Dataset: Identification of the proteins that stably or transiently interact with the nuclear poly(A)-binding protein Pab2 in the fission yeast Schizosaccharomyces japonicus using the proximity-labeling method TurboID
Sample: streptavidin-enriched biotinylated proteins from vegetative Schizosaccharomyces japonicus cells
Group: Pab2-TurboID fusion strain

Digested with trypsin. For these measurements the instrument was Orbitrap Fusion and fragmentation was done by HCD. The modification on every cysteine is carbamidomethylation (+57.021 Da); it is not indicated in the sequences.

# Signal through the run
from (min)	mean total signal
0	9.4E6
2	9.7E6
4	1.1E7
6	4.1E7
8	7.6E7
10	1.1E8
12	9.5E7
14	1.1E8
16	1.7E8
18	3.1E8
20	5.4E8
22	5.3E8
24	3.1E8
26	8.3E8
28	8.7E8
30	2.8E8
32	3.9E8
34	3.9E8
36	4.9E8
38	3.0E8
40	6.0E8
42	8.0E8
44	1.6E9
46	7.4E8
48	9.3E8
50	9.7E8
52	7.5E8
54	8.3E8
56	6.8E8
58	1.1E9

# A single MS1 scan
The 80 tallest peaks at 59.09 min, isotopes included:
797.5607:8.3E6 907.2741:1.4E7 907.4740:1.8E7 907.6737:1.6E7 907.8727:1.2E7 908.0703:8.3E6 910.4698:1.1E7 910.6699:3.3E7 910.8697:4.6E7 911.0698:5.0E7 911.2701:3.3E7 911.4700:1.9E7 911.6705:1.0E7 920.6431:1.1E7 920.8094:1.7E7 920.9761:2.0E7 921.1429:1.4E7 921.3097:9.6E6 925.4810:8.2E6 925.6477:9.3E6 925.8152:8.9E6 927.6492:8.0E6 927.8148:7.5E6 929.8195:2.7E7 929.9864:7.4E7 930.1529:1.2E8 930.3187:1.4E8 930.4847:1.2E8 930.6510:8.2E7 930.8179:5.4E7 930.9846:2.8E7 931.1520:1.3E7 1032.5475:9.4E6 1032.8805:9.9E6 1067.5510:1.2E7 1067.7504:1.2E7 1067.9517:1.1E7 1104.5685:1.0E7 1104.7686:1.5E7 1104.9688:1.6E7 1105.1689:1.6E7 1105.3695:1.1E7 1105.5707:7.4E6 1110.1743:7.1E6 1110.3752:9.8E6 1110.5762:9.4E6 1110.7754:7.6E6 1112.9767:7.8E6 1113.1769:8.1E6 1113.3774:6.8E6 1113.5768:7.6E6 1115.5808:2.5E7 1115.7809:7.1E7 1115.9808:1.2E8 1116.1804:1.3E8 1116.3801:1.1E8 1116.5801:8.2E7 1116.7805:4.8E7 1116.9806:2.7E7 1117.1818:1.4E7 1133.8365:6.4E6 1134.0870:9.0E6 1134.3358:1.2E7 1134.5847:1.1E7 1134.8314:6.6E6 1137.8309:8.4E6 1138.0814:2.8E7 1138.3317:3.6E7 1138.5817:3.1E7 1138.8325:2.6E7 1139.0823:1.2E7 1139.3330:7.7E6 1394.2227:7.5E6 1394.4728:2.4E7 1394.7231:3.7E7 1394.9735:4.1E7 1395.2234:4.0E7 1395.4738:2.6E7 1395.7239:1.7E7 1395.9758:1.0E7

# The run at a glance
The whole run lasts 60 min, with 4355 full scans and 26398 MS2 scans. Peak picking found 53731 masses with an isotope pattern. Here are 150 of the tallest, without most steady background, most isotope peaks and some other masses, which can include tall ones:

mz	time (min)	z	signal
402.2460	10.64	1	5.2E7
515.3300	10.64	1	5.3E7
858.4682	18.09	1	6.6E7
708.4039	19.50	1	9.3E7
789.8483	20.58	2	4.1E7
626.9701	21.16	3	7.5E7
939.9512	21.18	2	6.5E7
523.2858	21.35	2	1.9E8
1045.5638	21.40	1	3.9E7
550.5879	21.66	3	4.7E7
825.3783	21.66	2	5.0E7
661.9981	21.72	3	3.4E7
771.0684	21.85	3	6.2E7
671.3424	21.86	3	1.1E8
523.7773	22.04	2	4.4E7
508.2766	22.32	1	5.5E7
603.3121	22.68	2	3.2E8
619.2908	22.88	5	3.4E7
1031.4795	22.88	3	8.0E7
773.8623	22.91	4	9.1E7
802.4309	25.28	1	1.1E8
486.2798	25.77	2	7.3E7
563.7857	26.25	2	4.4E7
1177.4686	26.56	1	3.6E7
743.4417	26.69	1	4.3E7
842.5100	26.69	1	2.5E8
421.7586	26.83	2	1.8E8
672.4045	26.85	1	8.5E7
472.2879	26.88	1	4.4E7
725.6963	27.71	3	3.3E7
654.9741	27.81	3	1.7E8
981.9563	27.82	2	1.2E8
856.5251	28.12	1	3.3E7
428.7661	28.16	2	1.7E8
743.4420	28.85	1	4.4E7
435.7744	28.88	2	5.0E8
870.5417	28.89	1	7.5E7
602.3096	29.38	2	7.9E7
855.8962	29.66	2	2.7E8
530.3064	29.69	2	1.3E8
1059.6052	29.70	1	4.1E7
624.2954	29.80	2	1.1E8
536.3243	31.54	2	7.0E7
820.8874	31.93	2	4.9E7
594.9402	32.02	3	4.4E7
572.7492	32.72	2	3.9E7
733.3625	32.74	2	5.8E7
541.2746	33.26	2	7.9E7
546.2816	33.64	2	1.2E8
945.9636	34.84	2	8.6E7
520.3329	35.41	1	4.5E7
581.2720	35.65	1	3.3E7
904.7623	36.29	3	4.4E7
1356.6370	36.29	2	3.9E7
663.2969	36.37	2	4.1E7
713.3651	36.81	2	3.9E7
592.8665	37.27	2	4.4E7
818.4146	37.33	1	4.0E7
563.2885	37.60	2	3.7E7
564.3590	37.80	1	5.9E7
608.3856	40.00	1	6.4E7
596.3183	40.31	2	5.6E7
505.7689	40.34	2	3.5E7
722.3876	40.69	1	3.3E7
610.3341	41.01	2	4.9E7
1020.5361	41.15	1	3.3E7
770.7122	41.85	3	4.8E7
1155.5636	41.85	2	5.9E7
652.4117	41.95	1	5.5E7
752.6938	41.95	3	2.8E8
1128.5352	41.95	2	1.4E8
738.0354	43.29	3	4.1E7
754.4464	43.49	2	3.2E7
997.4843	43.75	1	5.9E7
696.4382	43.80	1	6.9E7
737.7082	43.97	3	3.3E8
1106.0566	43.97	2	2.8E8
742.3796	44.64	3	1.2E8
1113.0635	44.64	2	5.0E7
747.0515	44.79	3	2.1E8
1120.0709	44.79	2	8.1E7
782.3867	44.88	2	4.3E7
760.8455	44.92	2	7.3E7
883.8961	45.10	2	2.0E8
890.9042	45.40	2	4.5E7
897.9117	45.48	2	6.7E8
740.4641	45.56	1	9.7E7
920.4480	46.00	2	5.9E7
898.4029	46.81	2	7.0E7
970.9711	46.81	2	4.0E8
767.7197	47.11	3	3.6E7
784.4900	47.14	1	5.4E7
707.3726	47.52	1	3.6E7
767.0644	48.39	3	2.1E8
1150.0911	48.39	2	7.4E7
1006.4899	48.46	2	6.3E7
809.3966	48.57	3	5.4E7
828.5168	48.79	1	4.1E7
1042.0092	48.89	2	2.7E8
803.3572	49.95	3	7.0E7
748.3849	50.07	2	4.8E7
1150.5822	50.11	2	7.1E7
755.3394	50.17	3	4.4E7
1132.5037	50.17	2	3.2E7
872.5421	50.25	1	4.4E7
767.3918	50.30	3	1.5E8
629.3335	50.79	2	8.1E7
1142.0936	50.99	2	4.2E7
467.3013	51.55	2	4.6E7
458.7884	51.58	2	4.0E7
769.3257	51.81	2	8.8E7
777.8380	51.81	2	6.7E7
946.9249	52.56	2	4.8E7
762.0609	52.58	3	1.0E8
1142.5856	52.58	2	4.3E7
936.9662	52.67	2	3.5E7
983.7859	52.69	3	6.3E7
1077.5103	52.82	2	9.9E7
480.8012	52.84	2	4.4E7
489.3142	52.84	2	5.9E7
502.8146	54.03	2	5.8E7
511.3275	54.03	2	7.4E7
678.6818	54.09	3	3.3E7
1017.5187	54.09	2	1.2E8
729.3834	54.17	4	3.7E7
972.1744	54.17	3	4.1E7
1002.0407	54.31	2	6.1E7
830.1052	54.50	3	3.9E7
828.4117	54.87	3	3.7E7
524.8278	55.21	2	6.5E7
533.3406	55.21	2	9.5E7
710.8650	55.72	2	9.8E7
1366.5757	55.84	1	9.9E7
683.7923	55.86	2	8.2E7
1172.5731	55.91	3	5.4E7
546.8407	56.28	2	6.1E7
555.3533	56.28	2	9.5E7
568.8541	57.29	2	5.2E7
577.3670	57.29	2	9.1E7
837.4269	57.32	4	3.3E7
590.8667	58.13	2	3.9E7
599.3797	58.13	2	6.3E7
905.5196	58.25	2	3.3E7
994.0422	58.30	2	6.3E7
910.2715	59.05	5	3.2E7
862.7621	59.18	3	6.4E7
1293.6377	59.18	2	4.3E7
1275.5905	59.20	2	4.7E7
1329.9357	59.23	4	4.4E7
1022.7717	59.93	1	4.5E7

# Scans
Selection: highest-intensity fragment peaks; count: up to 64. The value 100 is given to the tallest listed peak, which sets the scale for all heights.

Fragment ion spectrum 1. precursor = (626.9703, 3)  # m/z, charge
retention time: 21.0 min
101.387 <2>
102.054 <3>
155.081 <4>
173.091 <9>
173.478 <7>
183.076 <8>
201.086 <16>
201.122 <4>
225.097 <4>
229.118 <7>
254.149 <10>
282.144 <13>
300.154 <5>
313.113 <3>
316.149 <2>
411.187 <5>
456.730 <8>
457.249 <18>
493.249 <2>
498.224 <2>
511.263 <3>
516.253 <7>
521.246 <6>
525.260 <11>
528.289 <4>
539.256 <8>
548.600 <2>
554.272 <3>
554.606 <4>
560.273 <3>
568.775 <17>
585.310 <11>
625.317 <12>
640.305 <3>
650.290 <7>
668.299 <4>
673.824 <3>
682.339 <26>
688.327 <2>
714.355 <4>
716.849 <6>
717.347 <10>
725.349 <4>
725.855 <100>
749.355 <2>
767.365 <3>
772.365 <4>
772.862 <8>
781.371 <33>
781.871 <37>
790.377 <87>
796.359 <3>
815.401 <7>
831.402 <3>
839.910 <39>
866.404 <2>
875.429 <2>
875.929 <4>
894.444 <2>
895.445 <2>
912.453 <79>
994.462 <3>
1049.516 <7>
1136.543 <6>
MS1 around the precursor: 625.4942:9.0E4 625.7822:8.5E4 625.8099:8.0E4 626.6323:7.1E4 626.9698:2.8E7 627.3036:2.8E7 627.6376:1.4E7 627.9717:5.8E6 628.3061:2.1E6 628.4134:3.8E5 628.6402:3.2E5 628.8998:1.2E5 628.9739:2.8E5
Best match: EAVESNLSHPTEGAPQGR
Assignment confidence: confident, 99%
Other contenders: n/a
Fragment assignments:
- y4, 457.25
- y5, 528.29
- y6, 585.31
- y7, 714.36
- y8, 815.40
- y9, 912.45
- y9++, 456.73
- y10, 1049.52
- y10++, 525.26
- y11, 1136.54
- y11++, 568.78
- y12++, 625.32
- y13++, 682.34
- y14++, 725.86
- y15++, 790.38
- y16++, 839.91
- y16+++, 560.27
- y17++, 875.43
- b2, 201.09
- b3, 300.15
- y5-NH3, 511.26
- y9-H2O, 894.44
- y10-H2O++, 516.25
- y13-NH3++, 673.82
- y14-H2O++, 716.85
- y14-NH3++, 717.35
- y15-H2O++, 781.37
- y16-NH3++, 831.40
- b2-H2O, 183.08
- b3-H2O, 282.14
- b4-H2O, 411.19
- b5-H2O, 498.22
- b7-H2O, 725.35
- a1, 102.05
- a2, 173.09
- int. LS, 201.12
- int. SH, 225.10
- int. VE, 229.12
- int. VES, 316.15
- y15-H2O++ iso1, 781.87
- y17++ iso1, 875.93
- y9-H2O iso1, 895.45

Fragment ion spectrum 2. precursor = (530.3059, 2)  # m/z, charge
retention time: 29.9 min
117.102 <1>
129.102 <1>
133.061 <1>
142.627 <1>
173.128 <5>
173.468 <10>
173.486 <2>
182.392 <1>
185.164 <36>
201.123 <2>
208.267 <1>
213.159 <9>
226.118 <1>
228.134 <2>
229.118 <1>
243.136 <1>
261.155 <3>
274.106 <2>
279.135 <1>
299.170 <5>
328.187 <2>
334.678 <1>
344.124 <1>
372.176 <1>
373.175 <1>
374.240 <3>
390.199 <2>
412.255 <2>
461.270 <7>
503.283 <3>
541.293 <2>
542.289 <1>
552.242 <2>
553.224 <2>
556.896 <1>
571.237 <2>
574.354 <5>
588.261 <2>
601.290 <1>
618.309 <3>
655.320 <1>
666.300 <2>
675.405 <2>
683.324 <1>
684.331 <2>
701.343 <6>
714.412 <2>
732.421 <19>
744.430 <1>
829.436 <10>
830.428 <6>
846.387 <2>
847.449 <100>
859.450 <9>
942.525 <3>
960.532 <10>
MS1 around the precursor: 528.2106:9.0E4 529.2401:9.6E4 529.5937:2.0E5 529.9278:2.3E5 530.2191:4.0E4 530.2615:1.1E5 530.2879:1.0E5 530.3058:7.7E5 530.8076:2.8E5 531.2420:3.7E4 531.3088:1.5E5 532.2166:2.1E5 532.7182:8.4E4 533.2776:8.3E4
Best match: VIDGTLSNIK
Assignment confidence: confident, 99%
Other contenders: n/a
Fragment assignments:
- y3, 374.24
- y4, 461.27
- y5, 574.35
- y6, 675.41
- y7, 732.42
- y8, 847.45
- y9, 960.53
- b2, 213.16
- b3, 328.19
- y1-H2O, 129.10
- y7-H2O, 714.41
- y8-H2O, 829.44
- y8-NH3, 830.43
- y9-H2O, 942.53
- a2, 185.16
- int. LS-CO, 173.13
- int. LS, 201.12
- int. NI, 228.13
- int. ID, 229.12

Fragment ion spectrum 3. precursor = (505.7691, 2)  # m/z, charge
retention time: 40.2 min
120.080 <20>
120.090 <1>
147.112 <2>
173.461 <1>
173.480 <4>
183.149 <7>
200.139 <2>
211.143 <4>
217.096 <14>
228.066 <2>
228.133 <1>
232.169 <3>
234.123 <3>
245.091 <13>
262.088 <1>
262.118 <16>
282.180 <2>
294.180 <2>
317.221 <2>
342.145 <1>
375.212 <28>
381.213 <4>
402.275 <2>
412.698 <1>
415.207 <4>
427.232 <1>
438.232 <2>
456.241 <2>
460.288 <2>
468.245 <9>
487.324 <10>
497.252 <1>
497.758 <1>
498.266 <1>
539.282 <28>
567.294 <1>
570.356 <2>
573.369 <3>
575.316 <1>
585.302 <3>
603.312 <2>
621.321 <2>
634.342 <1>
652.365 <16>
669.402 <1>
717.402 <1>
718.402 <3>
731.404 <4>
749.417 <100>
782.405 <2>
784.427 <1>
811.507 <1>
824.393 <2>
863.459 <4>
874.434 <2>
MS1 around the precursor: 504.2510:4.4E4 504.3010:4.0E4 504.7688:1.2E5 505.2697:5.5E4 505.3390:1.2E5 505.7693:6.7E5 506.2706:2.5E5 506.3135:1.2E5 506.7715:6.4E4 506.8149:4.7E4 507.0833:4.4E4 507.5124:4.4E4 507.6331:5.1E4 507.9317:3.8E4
Best match: FNPLASSFK
Assignment confidence: confident, 99%
Other contenders: n/a
Fragment assignments:
- y1, 147.11
- y2, 294.18
- y3, 381.21
- y4, 468.25
- y5, 539.28
- y6, 652.37
- y7, 749.42
- y7++, 375.21
- y8, 863.46
- b2, 262.12
- y7-H2O, 731.40
- b2-NH3, 245.09
- b3-NH3, 342.15
- a2, 234.12
- p-NH3++, 497.25
- int. PL-CO, 183.15
- int. PL, 211.14
- int. PLA, 282.18
- int. PLASS, 456.24
- int. PLASSF, 603.31
- imm. F, 120.08
- p-NH3++ iso1, 497.76

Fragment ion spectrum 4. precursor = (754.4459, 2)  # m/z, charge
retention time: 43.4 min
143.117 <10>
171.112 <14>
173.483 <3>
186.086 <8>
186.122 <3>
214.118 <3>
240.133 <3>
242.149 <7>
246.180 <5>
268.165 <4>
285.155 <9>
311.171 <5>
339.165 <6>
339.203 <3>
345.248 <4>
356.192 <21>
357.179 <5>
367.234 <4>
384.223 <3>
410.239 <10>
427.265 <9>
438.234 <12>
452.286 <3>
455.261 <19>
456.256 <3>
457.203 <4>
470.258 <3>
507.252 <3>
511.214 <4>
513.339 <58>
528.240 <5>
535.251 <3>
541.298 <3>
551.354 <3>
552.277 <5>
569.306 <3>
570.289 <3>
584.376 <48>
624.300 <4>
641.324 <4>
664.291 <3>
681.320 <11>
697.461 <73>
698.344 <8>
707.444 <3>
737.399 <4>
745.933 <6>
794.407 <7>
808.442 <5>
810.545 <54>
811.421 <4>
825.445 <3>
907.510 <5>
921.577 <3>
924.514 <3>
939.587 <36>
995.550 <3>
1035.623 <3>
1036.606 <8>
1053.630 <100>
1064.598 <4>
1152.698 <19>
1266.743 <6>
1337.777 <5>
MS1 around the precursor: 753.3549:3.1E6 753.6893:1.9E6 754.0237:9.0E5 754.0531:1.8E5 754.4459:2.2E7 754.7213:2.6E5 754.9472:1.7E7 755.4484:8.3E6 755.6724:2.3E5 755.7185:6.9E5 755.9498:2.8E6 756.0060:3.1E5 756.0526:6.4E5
Best match: AVANVNEIIAPAVVK
Assignment confidence: confident, 99%
Other contenders: n/a
Fragment assignments:
- y2, 246.18
- y3, 345.25
- y5, 513.34
- y6, 584.38
- y7, 697.46
- y8, 810.55
- y9, 939.59
- y10, 1053.63
- y11, 1152.70
- y12, 1266.74
- y13, 1337.78
- b2, 171.11
- b3, 242.15
- b4, 356.19
- b5, 455.26
- b6, 569.31
- b7, 698.34
- b9, 924.51
- b10, 995.55
- y9-H2O, 921.58
- y10-H2O, 1035.62
- y10-NH3, 1036.61
- b4-NH3, 339.17
- b5-NH3, 438.23
- b6-NH3, 552.28
- b7-NH3, 681.32
- b8-NH3, 794.41
- a2, 143.12
- a5, 427.27
- p-NH3++, 745.93
- int. AN, 186.09
- int. NV-CO, 186.12
- int. NV, 214.12
- int. APA, 240.13
- int. PAV, 268.17
- int. VAN, 285.16
- int. APAV, 339.20
- int. NEI, 357.18
- int. PAVV, 367.23
- int. VANV, 384.22
- int. NVNE, 457.20
- int. NEII, 470.26

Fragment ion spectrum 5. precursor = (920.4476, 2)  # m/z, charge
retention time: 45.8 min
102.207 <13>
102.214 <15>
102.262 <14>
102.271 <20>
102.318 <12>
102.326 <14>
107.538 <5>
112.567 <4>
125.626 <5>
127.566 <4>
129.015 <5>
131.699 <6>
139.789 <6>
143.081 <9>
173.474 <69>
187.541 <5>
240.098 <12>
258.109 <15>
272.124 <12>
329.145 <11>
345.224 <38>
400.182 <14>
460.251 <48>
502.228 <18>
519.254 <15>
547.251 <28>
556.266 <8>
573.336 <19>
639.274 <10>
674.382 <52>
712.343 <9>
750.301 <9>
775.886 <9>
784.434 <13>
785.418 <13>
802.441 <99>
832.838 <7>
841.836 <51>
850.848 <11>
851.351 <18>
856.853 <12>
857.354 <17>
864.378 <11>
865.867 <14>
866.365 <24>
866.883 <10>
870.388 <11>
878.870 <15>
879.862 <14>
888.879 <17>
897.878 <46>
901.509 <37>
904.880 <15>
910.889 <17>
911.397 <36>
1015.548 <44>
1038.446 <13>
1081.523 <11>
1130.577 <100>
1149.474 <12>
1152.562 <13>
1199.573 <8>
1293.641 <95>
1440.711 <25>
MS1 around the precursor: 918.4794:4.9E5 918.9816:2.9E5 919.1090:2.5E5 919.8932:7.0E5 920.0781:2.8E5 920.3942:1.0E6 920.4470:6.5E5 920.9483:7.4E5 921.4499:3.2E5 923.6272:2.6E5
Best match: AAEQFYDNVQTIDGLR
Assignment confidence: confident, 99%
Other contenders: n/a
Fragment assignments:
- y3, 345.22
- y4, 460.25
- y5, 573.34
- y6, 674.38
- y7, 802.44
- y8, 901.51
- y9, 1015.55
- y10, 1130.58
- y11, 1293.64
- y12, 1440.71
- b2, 143.08
- b3, 272.12
- b4, 400.18
- b5, 547.25
- b9, 1038.45
- y7-H2O, 784.43
- y7-NH3, 785.42
- y12-NH3++, 712.34
- y13-H2O++, 775.89
- b10-NH3, 1149.47
- a5, 519.25
- int. EQ-H2O, 240.10
- int. EQ, 258.11
- int. AEQ, 329.15

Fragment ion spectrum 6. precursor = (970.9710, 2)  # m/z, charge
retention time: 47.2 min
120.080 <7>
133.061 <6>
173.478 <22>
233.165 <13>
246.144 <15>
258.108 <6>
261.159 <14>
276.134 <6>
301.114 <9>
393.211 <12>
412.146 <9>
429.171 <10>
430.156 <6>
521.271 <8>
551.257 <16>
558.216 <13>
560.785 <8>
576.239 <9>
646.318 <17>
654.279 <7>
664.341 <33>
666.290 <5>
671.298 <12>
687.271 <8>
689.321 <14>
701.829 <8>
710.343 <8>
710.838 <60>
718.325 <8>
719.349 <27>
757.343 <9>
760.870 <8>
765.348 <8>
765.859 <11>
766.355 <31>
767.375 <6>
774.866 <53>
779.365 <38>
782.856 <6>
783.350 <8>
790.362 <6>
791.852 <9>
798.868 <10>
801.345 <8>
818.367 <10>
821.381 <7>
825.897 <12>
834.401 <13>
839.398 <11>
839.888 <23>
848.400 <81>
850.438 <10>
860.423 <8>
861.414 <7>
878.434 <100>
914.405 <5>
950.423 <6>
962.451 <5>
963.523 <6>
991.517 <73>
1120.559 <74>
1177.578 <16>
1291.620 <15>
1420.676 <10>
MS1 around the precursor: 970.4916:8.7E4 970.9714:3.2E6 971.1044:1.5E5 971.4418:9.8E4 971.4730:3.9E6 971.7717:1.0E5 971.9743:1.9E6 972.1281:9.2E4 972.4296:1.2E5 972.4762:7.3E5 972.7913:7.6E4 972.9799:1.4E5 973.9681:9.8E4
Best match: LGEHNIDVLEGNEQFIN
Assignment confidence: confident, 99%
Other contenders: n/a
Fragment assignments:
- y1, 133.06
- y2, 246.14
- y3, 393.21
- y4, 521.27
- y7, 821.38
- y8, 950.42
- b5, 551.26
- b6, 664.34
- b7, 779.37
- b8, 878.43
- b9, 991.52
- b10, 1120.56
- b10++, 560.79
- b11, 1177.58
- b12, 1291.62
- b12++, 646.32
- b13, 1420.68
- b13++, 710.84
- b14++, 774.87
- b15++, 848.40
- b8-H2O, 860.42
- b8-NH3, 861.41
- b13-H2O++, 701.83
- b14-H2O++, 765.86
- b14-NH3++, 766.36
- b15-H2O++, 839.40
- b15-NH3++, 839.89
- a8, 850.44
- a9, 963.52
- p-NH3++, 962.45
- int. FI-CO, 233.17
- int. EQ, 258.11
- int. FI, 261.16
- int. QF, 276.13
- int. EGN, 301.11
- int. GNEQ, 429.17
- int. EGNE, 430.16
- imm. F, 120.08

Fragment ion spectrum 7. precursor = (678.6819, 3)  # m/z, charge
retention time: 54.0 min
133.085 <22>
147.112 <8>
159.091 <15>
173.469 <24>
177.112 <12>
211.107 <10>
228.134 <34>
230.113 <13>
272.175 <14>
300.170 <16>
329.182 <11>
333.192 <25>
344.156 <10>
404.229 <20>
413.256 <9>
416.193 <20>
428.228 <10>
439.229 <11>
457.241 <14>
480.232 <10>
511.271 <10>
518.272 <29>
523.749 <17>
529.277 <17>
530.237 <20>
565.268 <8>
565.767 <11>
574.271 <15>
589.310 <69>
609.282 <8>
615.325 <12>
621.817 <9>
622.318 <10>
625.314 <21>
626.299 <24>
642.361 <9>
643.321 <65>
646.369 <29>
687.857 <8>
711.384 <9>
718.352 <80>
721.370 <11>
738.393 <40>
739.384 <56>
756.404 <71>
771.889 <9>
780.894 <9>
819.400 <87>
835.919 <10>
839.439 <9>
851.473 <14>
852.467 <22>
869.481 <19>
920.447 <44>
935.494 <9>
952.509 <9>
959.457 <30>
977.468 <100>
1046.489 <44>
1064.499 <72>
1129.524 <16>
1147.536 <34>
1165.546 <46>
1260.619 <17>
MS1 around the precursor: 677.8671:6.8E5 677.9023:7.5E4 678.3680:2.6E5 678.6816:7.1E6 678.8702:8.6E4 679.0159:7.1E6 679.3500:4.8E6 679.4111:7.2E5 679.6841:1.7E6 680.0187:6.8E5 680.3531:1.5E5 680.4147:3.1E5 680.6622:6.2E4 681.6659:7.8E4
Best match: INTQWLLTSGTTEANAWK
Assignment confidence: confident, 99%
Other contenders: n/a
Fragment assignments:
- y1, 147.11
- y2, 333.19
- y3, 404.23
- y4, 518.27
- y5, 589.31
- y6, 718.35
- y7, 819.40
- y8, 920.45
- y9, 977.47
- y10, 1064.50
- y11, 1165.55
- b2, 228.13
- b3, 329.18
- b4, 457.24
- b5, 643.32
- b6, 756.40
- b7, 869.48
- y9-H2O, 959.46
- y9-H2O++, 480.23
- y10-H2O, 1046.49
- y10-H2O++, 523.75
- y11-H2O, 1147.54
- y11-H2O++, 574.27
- y12-H2O, 1260.62
- y14-NH3++, 780.89
- b2-NH3, 211.11
- b4-H2O, 439.23
- b5-H2O, 625.31
- b5-NH3, 626.30
- b6-H2O, 738.39
- b6-NH3, 739.38
- b7-H2O, 851.47
- b7-NH3, 852.47
- a5, 615.33
- int. TQ, 230.11
- int. WL-CO, 272.18
- int. WL, 300.17
- int. NTQ, 344.16
- int. WLL, 413.26
- int. TQW, 416.19
- int. QWL, 428.23
- int. TQWL, 529.28
- int. NTQW, 530.24
- imm. W, 159.09

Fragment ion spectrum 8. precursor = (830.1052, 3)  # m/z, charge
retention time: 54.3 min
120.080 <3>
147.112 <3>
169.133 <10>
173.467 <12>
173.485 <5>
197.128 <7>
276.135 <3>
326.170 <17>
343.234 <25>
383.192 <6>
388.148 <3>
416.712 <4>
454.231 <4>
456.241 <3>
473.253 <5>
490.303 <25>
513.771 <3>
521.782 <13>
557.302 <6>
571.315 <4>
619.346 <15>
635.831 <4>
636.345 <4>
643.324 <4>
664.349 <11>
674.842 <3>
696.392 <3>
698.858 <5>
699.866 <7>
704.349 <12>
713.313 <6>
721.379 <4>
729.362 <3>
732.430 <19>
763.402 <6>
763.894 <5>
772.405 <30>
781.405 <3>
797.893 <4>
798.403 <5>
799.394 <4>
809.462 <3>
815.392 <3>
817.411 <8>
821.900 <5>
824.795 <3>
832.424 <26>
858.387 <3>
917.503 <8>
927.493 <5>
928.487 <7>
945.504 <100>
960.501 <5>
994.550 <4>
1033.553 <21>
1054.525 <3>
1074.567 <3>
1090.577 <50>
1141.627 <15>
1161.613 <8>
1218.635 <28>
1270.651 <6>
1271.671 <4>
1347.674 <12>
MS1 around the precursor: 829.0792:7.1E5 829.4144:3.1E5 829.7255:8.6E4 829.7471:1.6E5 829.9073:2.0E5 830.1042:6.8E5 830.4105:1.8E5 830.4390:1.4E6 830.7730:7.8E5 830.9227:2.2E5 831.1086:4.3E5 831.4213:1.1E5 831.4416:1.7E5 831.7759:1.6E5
Best match: KPTETFQLPVEGAGSDVLEFPVK
Assignment confidence: confident, 99%
Other contenders: n/a
Fragment assignments:
- y1, 147.11
- y3, 343.23
- y4, 490.30
- y5, 619.35
- y6, 732.43
- y9, 1033.55
- y10, 1090.58
- y11, 1161.61
- y12, 1218.64
- y13, 1347.67
- y15++, 772.41
- b4, 456.24
- b7, 832.42
- b7++, 416.71
- b8, 945.50
- b8++, 473.25
- b9++, 521.78
- b10, 1141.63
- b10++, 571.32
- b11, 1270.65
- b11++, 635.83
- b12++, 664.35
- b13++, 699.87
- y15-H2O++, 763.40
- y15-NH3++, 763.89
- b7-NH3, 815.39
- b8-H2O, 927.49
- b8-NH3, 928.49
- a8, 917.50
- int. PV-CO, 169.13
- int. PV, 197.13
- int. FQ, 276.14
- int. PVE, 326.17
- int. PVEG, 383.19
- int. PVEGA, 454.23
- imm. F, 120.08

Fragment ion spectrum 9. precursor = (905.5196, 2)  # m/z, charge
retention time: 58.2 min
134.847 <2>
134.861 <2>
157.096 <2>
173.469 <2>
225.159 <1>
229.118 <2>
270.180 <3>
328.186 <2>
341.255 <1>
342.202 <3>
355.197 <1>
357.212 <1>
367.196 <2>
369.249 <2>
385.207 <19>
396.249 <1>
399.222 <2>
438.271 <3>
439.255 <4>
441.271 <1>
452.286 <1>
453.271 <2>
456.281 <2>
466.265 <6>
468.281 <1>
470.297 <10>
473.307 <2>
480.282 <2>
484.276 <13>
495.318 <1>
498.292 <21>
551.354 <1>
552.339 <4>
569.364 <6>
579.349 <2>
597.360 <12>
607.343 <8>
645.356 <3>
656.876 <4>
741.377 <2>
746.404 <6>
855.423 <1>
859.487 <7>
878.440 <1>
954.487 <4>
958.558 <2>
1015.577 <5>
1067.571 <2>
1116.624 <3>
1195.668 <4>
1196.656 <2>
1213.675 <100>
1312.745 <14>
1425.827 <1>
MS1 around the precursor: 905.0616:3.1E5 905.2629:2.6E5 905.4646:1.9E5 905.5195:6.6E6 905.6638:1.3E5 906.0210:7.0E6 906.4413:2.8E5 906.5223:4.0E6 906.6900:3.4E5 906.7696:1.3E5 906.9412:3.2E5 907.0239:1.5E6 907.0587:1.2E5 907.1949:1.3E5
Best match: GVLDIVPTGVITGDNVLK
Assignment confidence: confident, 99%
Other contenders: n/a
Fragment assignments:
- y4, 473.31
- y6, 645.36
- y7, 746.40
- y8, 859.49
- y9, 958.56
- y10, 1015.58
- y11, 1116.62
- y12, 1213.68
- y12++, 607.34
- y13, 1312.75
- y13++, 656.88
- y14, 1425.83
- b2, 157.10
- b3, 270.18
- b4, 385.21
- b5, 498.29
- b6, 597.36
- y3-H2O, 341.26
- y4-NH3, 456.28
- y12-H2O, 1195.67
- y12-NH3, 1196.66
- b4-H2O, 367.20
- b5-H2O, 480.28
- b6-H2O, 579.35
- a4, 357.21
- a5, 470.30
- a6, 569.36
- int. LD, 229.12
- int. VLD, 328.19
- int. LDI, 342.20
- int. VPTG, 355.20
- int. VLDI, 441.27
- int. PTGVI, 468.28

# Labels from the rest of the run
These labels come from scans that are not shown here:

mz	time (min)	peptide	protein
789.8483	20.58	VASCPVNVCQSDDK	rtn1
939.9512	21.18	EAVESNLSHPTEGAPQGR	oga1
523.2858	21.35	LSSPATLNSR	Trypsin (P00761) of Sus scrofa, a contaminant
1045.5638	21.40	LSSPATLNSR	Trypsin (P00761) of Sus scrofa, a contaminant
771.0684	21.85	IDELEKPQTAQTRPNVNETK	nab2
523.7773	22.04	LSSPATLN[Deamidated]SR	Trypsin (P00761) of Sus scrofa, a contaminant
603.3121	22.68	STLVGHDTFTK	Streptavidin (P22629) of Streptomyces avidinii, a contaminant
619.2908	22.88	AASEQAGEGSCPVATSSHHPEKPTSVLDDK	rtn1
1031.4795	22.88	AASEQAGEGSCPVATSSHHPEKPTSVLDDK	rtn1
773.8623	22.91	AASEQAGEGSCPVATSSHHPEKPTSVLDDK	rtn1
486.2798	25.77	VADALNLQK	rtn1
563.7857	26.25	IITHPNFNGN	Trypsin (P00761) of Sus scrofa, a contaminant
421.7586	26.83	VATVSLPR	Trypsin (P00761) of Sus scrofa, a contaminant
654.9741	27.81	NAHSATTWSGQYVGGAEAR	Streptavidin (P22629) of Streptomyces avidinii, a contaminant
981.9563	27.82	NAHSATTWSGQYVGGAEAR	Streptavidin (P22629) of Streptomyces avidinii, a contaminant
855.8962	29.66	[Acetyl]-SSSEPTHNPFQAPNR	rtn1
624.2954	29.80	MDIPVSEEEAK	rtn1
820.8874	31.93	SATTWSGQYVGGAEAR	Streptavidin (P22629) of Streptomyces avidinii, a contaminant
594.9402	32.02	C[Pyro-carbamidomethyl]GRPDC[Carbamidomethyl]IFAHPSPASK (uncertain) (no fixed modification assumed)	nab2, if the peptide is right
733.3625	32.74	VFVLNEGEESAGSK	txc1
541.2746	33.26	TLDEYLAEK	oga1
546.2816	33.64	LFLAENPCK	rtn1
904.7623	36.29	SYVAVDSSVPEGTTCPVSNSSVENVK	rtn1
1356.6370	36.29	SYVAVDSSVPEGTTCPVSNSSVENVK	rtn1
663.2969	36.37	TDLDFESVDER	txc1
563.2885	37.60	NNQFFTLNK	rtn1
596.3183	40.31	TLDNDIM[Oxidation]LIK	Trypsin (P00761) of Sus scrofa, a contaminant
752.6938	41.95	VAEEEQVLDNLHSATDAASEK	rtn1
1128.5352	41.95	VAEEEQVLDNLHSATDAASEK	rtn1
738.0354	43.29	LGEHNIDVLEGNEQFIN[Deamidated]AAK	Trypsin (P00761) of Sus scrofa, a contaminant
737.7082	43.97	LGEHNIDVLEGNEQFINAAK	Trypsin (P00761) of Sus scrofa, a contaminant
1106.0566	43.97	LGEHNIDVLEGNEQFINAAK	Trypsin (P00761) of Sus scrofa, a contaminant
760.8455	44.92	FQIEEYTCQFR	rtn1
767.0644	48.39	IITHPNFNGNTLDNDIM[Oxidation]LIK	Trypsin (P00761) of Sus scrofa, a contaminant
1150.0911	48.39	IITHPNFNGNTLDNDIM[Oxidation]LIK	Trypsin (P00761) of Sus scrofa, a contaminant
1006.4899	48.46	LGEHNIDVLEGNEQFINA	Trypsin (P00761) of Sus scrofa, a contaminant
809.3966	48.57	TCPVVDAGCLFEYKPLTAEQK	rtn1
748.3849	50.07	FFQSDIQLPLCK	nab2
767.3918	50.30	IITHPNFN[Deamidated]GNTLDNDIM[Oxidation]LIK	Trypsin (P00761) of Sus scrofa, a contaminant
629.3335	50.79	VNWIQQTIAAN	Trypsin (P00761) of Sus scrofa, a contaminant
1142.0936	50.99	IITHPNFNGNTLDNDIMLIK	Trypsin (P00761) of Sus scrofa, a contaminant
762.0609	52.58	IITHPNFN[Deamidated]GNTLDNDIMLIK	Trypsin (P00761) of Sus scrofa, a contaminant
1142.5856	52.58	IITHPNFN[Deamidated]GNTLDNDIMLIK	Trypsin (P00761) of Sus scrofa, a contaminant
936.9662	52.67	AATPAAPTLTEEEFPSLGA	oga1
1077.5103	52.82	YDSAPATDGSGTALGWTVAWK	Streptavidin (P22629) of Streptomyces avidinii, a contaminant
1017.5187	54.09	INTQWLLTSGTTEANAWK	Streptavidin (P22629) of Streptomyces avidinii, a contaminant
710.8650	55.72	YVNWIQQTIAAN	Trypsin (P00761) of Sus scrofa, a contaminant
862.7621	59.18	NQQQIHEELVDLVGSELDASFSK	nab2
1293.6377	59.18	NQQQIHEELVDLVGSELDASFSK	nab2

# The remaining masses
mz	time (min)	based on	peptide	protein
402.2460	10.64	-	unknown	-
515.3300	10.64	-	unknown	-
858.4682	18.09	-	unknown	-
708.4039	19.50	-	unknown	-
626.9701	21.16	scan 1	EAVESNLSHPTEGAPQGR	oga1
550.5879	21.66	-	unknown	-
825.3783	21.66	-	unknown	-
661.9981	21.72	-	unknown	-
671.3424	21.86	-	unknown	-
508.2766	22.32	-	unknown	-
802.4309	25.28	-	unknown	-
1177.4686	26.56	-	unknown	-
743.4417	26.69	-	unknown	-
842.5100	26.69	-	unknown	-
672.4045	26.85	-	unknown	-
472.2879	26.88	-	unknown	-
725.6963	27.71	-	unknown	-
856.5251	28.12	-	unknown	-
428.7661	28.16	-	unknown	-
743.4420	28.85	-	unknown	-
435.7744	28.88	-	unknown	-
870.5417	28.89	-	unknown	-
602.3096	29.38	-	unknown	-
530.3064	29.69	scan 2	VIDGTLSNIK	rtn1
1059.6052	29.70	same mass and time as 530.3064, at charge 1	VIDGTLSNIK	rtn1
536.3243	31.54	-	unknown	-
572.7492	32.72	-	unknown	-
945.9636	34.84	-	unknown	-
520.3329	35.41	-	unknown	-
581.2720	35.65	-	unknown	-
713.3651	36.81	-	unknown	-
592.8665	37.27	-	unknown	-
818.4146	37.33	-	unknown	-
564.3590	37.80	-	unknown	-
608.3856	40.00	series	likely an ethoxylated polymer, in a series 44.026 Da apart in neutral mass	-
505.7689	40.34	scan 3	FNPLASSFK	nab2
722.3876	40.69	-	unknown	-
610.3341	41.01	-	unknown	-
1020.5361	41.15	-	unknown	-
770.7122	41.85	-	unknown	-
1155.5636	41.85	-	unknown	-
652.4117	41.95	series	likely an ethoxylated polymer, in a series 44.026 Da apart in neutral mass	-
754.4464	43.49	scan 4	AVANVNEIIAPAVVK	phosphopyruvate hydratase (B6K2A1)
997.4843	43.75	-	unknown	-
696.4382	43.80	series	likely an ethoxylated polymer, in a series 44.026 Da apart in neutral mass	-
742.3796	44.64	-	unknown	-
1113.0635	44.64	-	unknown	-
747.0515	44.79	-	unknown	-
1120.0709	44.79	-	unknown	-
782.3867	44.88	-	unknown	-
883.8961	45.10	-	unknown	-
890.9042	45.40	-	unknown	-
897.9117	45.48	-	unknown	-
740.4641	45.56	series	likely an ethoxylated polymer, in a series 44.026 Da apart in neutral mass	-
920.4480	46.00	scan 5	AAEQFYDNVQTIDGLR	rmn1
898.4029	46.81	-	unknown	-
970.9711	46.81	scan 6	LGEHNIDVLEGNEQFIN	Trypsin (P00761) of Sus scrofa, a contaminant
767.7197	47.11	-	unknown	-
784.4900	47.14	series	likely an ethoxylated polymer, in a series 44.026 Da apart in neutral mass	-
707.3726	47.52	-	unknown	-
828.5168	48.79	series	likely an ethoxylated polymer, in a series 44.026 Da apart in neutral mass	-
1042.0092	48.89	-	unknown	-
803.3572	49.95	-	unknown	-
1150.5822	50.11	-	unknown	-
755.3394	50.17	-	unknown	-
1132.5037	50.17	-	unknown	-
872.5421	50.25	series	likely an ethoxylated polymer, in a series 44.026 Da apart in neutral mass	-
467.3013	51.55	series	likely an ethoxylated polymer, in a series 44.026 Da apart in neutral mass	-
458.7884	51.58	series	likely an ethoxylated polymer, in a series 44.026 Da apart in neutral mass	-
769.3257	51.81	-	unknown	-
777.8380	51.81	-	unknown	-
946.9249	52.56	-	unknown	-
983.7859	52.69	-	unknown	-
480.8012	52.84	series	likely an ethoxylated polymer, in a series 44.026 Da apart in neutral mass	-
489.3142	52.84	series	likely an ethoxylated polymer, in a series 44.026 Da apart in neutral mass	-
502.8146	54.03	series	likely an ethoxylated polymer, in a series 44.026 Da apart in neutral mass	-
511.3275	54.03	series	likely an ethoxylated polymer, in a series 44.026 Da apart in neutral mass	-
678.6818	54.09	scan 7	INTQWLLTSGTTEANAWK	Streptavidin (P22629) of Streptomyces avidinii, a contaminant
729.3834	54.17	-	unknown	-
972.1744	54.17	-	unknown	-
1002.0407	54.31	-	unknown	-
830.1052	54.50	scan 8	KPTETFQLPVEGAGSDVLEFPVK	txc1
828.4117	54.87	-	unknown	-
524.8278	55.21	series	likely an ethoxylated polymer, in a series 44.026 Da apart in neutral mass	-
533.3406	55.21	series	likely an ethoxylated polymer, in a series 44.026 Da apart in neutral mass	-
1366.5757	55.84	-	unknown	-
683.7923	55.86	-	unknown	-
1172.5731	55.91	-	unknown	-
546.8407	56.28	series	likely an ethoxylated polymer, in a series 44.026 Da apart in neutral mass	-
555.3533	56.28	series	likely an ethoxylated polymer, in a series 44.026 Da apart in neutral mass	-
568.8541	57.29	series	likely an ethoxylated polymer, in a series 44.026 Da apart in neutral mass	-
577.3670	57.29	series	likely an ethoxylated polymer, in a series 44.026 Da apart in neutral mass	-
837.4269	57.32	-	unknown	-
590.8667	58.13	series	likely an ethoxylated polymer, in a series 44.026 Da apart in neutral mass	-
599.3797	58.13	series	likely an ethoxylated polymer, in a series 44.026 Da apart in neutral mass	-
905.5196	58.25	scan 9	GVLDIVPTGVITGDNVLK	Fructose-bisphosphate aldolase (B6K0B6)
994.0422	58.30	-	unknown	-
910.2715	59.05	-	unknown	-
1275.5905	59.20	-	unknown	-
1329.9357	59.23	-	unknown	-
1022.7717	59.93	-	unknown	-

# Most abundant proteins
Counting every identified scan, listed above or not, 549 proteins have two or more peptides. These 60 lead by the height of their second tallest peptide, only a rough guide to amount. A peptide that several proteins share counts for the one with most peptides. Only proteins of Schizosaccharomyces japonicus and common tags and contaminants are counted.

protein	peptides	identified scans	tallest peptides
Trypsin (P00761, Sus scrofa), a common contaminant	46	161	4.0E8 3.3E8 2.1E8
Reticulon-like protein (rtn1, B6JZ25)	65	184	2.8E8 2.7E8 1.3E8
Streptavidin (P22629, Streptomyces avidinii), a common contaminant	35	151	3.2E8 1.7E8 1.2E8
Serpine1 like protein (oga1, B6K6P6)	19	92	7.9E7 7.5E7 3.5E7
Poly(A) binding protein Nab2 (nab2, B6K495)	27	63	6.4E7 6.2E7 4.8E7
Proteasome interacting protein (txc1, B6K5L4)	19	41	5.8E7 4.1E7 3.9E7
phosphopyruvate hydratase (SJAG_02369, B6K2A1)	34	62	3.2E7 3.0E7 2.9E7
Glyceraldehyde-3-phosphate dehydrogenase (SJAG_06622, T0S0Y2)	31	56	2.6E7 2.5E7 1.2E7
Albumin (ALB, P02769, Bos taurus), a common contaminant	37	50	2.4E7 2.2E7 1.2E7
Pyruvate decarboxylase (SJAG_04842, B6K7W8)	55	103	2.5E7 1.9E7 1.2E7
Keratin, type II cytoskeletal 1 (KRT1, P04264, Homo sapiens), a common contaminant	28	67	3.2E7 1.9E7 1.8E7
Elongation factor 1-alpha (tef101, B6K628)	43	90	3.2E7 1.8E7 1.5E7
Nucleosome assembly protein Nap2 (nap2, B6JX16)	18	38	2.2E7 1.7E7 7.5E6
Phosphoglycerate mutase (gpm1, B6JZG9)	19	36	2.7E7 1.7E7 1.6E7
alcohol dehydrogenase (SJAG_01414, B6K422)	27	58	1.7E7 1.3E7 6.7E6
Phosphoglycerate kinase (pgk1, B6K4U7)	29	57	1.5E7 1.3E7 1.2E7
Fructose-bisphosphate aldolase (SJAG_01310, B6K0B6)	37	68	3.3E7 1.2E7 7.9E6
Keratin, type I cytoskeletal 10 (KRT10, P13645, Homo sapiens), a common contaminant	32	48	1.4E7 1.2E7 1.1E7
Bifunctional ligase/repressor BirA (birA, P06709, Escherichia coli), a common contaminant	11	22	1.2E7 1.1E7 8.8E6
Keratin, type II cytoskeletal 2 epidermal (KRT2, P35908, Homo sapiens), a common contaminant	23	35	1.1E7 9.5E6 7.7E6
RNA-binding protein (rmn1, B6K5G4)	31	53	5.9E7 9.4E6 4.3E6
Pyruvate kinase (pyk1, B6K173)	36	62	9.3E6 6.8E6 5.9E6
Triosephosphate isomerase (tpi1, B6K664)	19	23	7.0E6 6.2E6 5.8E6
40S ribosomal protein S18 (rps18b, B6K1D5)	9	14	1.4E7 6.2E6 5.2E6
60S ribosomal protein L2 (rpl4, T0TB34)	15	21	8.7E6 5.9E6 4.3E6
60S acidic ribosomal protein P2-alpha (rpp203, B6K1E5)	3	5	6.6E6 5.9E6 7.4E5
thioredoxin-dependent peroxiredoxin (tpx1, B6K010)	15	27	6.7E6 5.8E6 3.7E6
Ribomal-ubiquitin fusion protein Ubi5 (ubi5, B6K037)	10	23	1.4E7 5.8E6 1.8E6
non-chaperonin molecular chaperone ATPase (SJAG_01874, B6JZ50)	25	44	6.1E6 5.6E6 4.8E6
GYF domain-containing protein (mpd2, B6K087)	28	47	5.6E6 5.3E6 4.0E6
Elongation factor 3 (tef3, B6K119)	44	68	6.1E6 5.2E6 4.0E6
Transaltion initiation factor (sce3, B6K480)	17	26	9.1E6 5.2E6 4.9E6
Translation initiation factor eIF4G (tif471, B6JZC5)	41	66	5.2E6 5.1E6 3.9E6
Fungal protein (pdc1, B6K342)	9	12	7.3E6 5.1E6 2.8E6
Peptidyl-prolyl cis-trans isomerase (ppi1, B6JYP9)	16	31	7.2E6 5.0E6 3.4E6
60S ribosomal protein L17 (rpl17b, B6JX14)	8	14	7.8E6 5.0E6 3.1E6
RACK1 Cpc2 (cpc2, B6K8C2)	16	23	6.6E6 4.9E6 3.9E6
Acetyl-CoA/biotin carboxylase (cut6, B6K3W9)	48	55	9.0E6 4.5E6 3.0E6
RRM domain-containing protein (gar2, B6JV57)	10	13	5.0E6 4.5E6 3.7E6
RNA polymerase II degradation factor 1 (def1, B6K1K5)	26	44	5.8E6 4.1E6 4.0E6
Ataxin-2 (ath1, B6K0C3)	21	32	6.0E6 4.1E6 4.1E6
Ketol-acid reductoisomerase, mitochondrial (ilv5, B6JVI5)	16	25	4.7E6 4.1E6 4.1E6
60S acidic ribosomal protein P0 (rpp0, B6K7X3)	15	18	5.0E6 4.1E6 3.6E6
Elongation factor 2 (eft2b, B6JXX7)	35	53	4.5E6 3.9E6 3.7E6
Keratin, type I cytoskeletal 9 (KRT9, P35527, Homo sapiens), a common contaminant	20	33	5.9E6 3.9E6 3.8E6
Heat shock protein S (SJAG_01186, B6JZZ7)	36	62	3.8E6 3.8E6 3.4E6
60S ribosomal protein L18 (rpl18a, B6K0N9)	8	12	4.3E6 3.8E6 1.5E6
Translation elongation factor EF-1 beta subunit (tef5, B6K2M6)	7	10	4.7E6 3.8E6 2.4E6
40S ribosomal protein S17 (rps17a, B6K640)	11	17	4.6E6 3.7E6 2.2E6
SP-L1 (rpl302, B6K0Q3)	19	29	3.9E6 3.6E6 2.4E6
40S ribosomal protein S8 (rps8b, B6K5Q4)	8	10	4.1E6 3.5E6 2.9E6
40S ribosomal protein S9 (rps9a, B6K6K7)	12	14	3.4E6 3.4E6 3.2E6
mRNA cleavage and polyadenylation specificity factor complex associated protein (ppn1, B6K4E4)	17	19	3.3E6 3.3E6 2.5E6
RNA-binding protein (slr1, B6JXA2)	16	26	4.8E6 3.2E6 2.5E6
Glucose 1-dehydrogenase (SJAG_02010, B6JZH0)	17	25	1.5E7 3.2E6 1.8E6
60S ribosomal protein L8 (rpl8, B6JVX1)	15	17	8.0E6 3.2E6 2.5E6
Thioredoxin (trx1, B6K874)	4	8	9.4E6 3.2E6 8.4E5
60S ribosomal protein L35 (rpl35, B6JWH3)	6	7	9.3E6 3.2E6 1.0E6
Eukaryotic translation initiation factor 5A (tif51, B6K1S7)	6	19	2.7E7 3.1E6 1.7E6
Actin Act1 (act1, B6K3G1)	13	17	4.6E6 3.1E6 2.6E6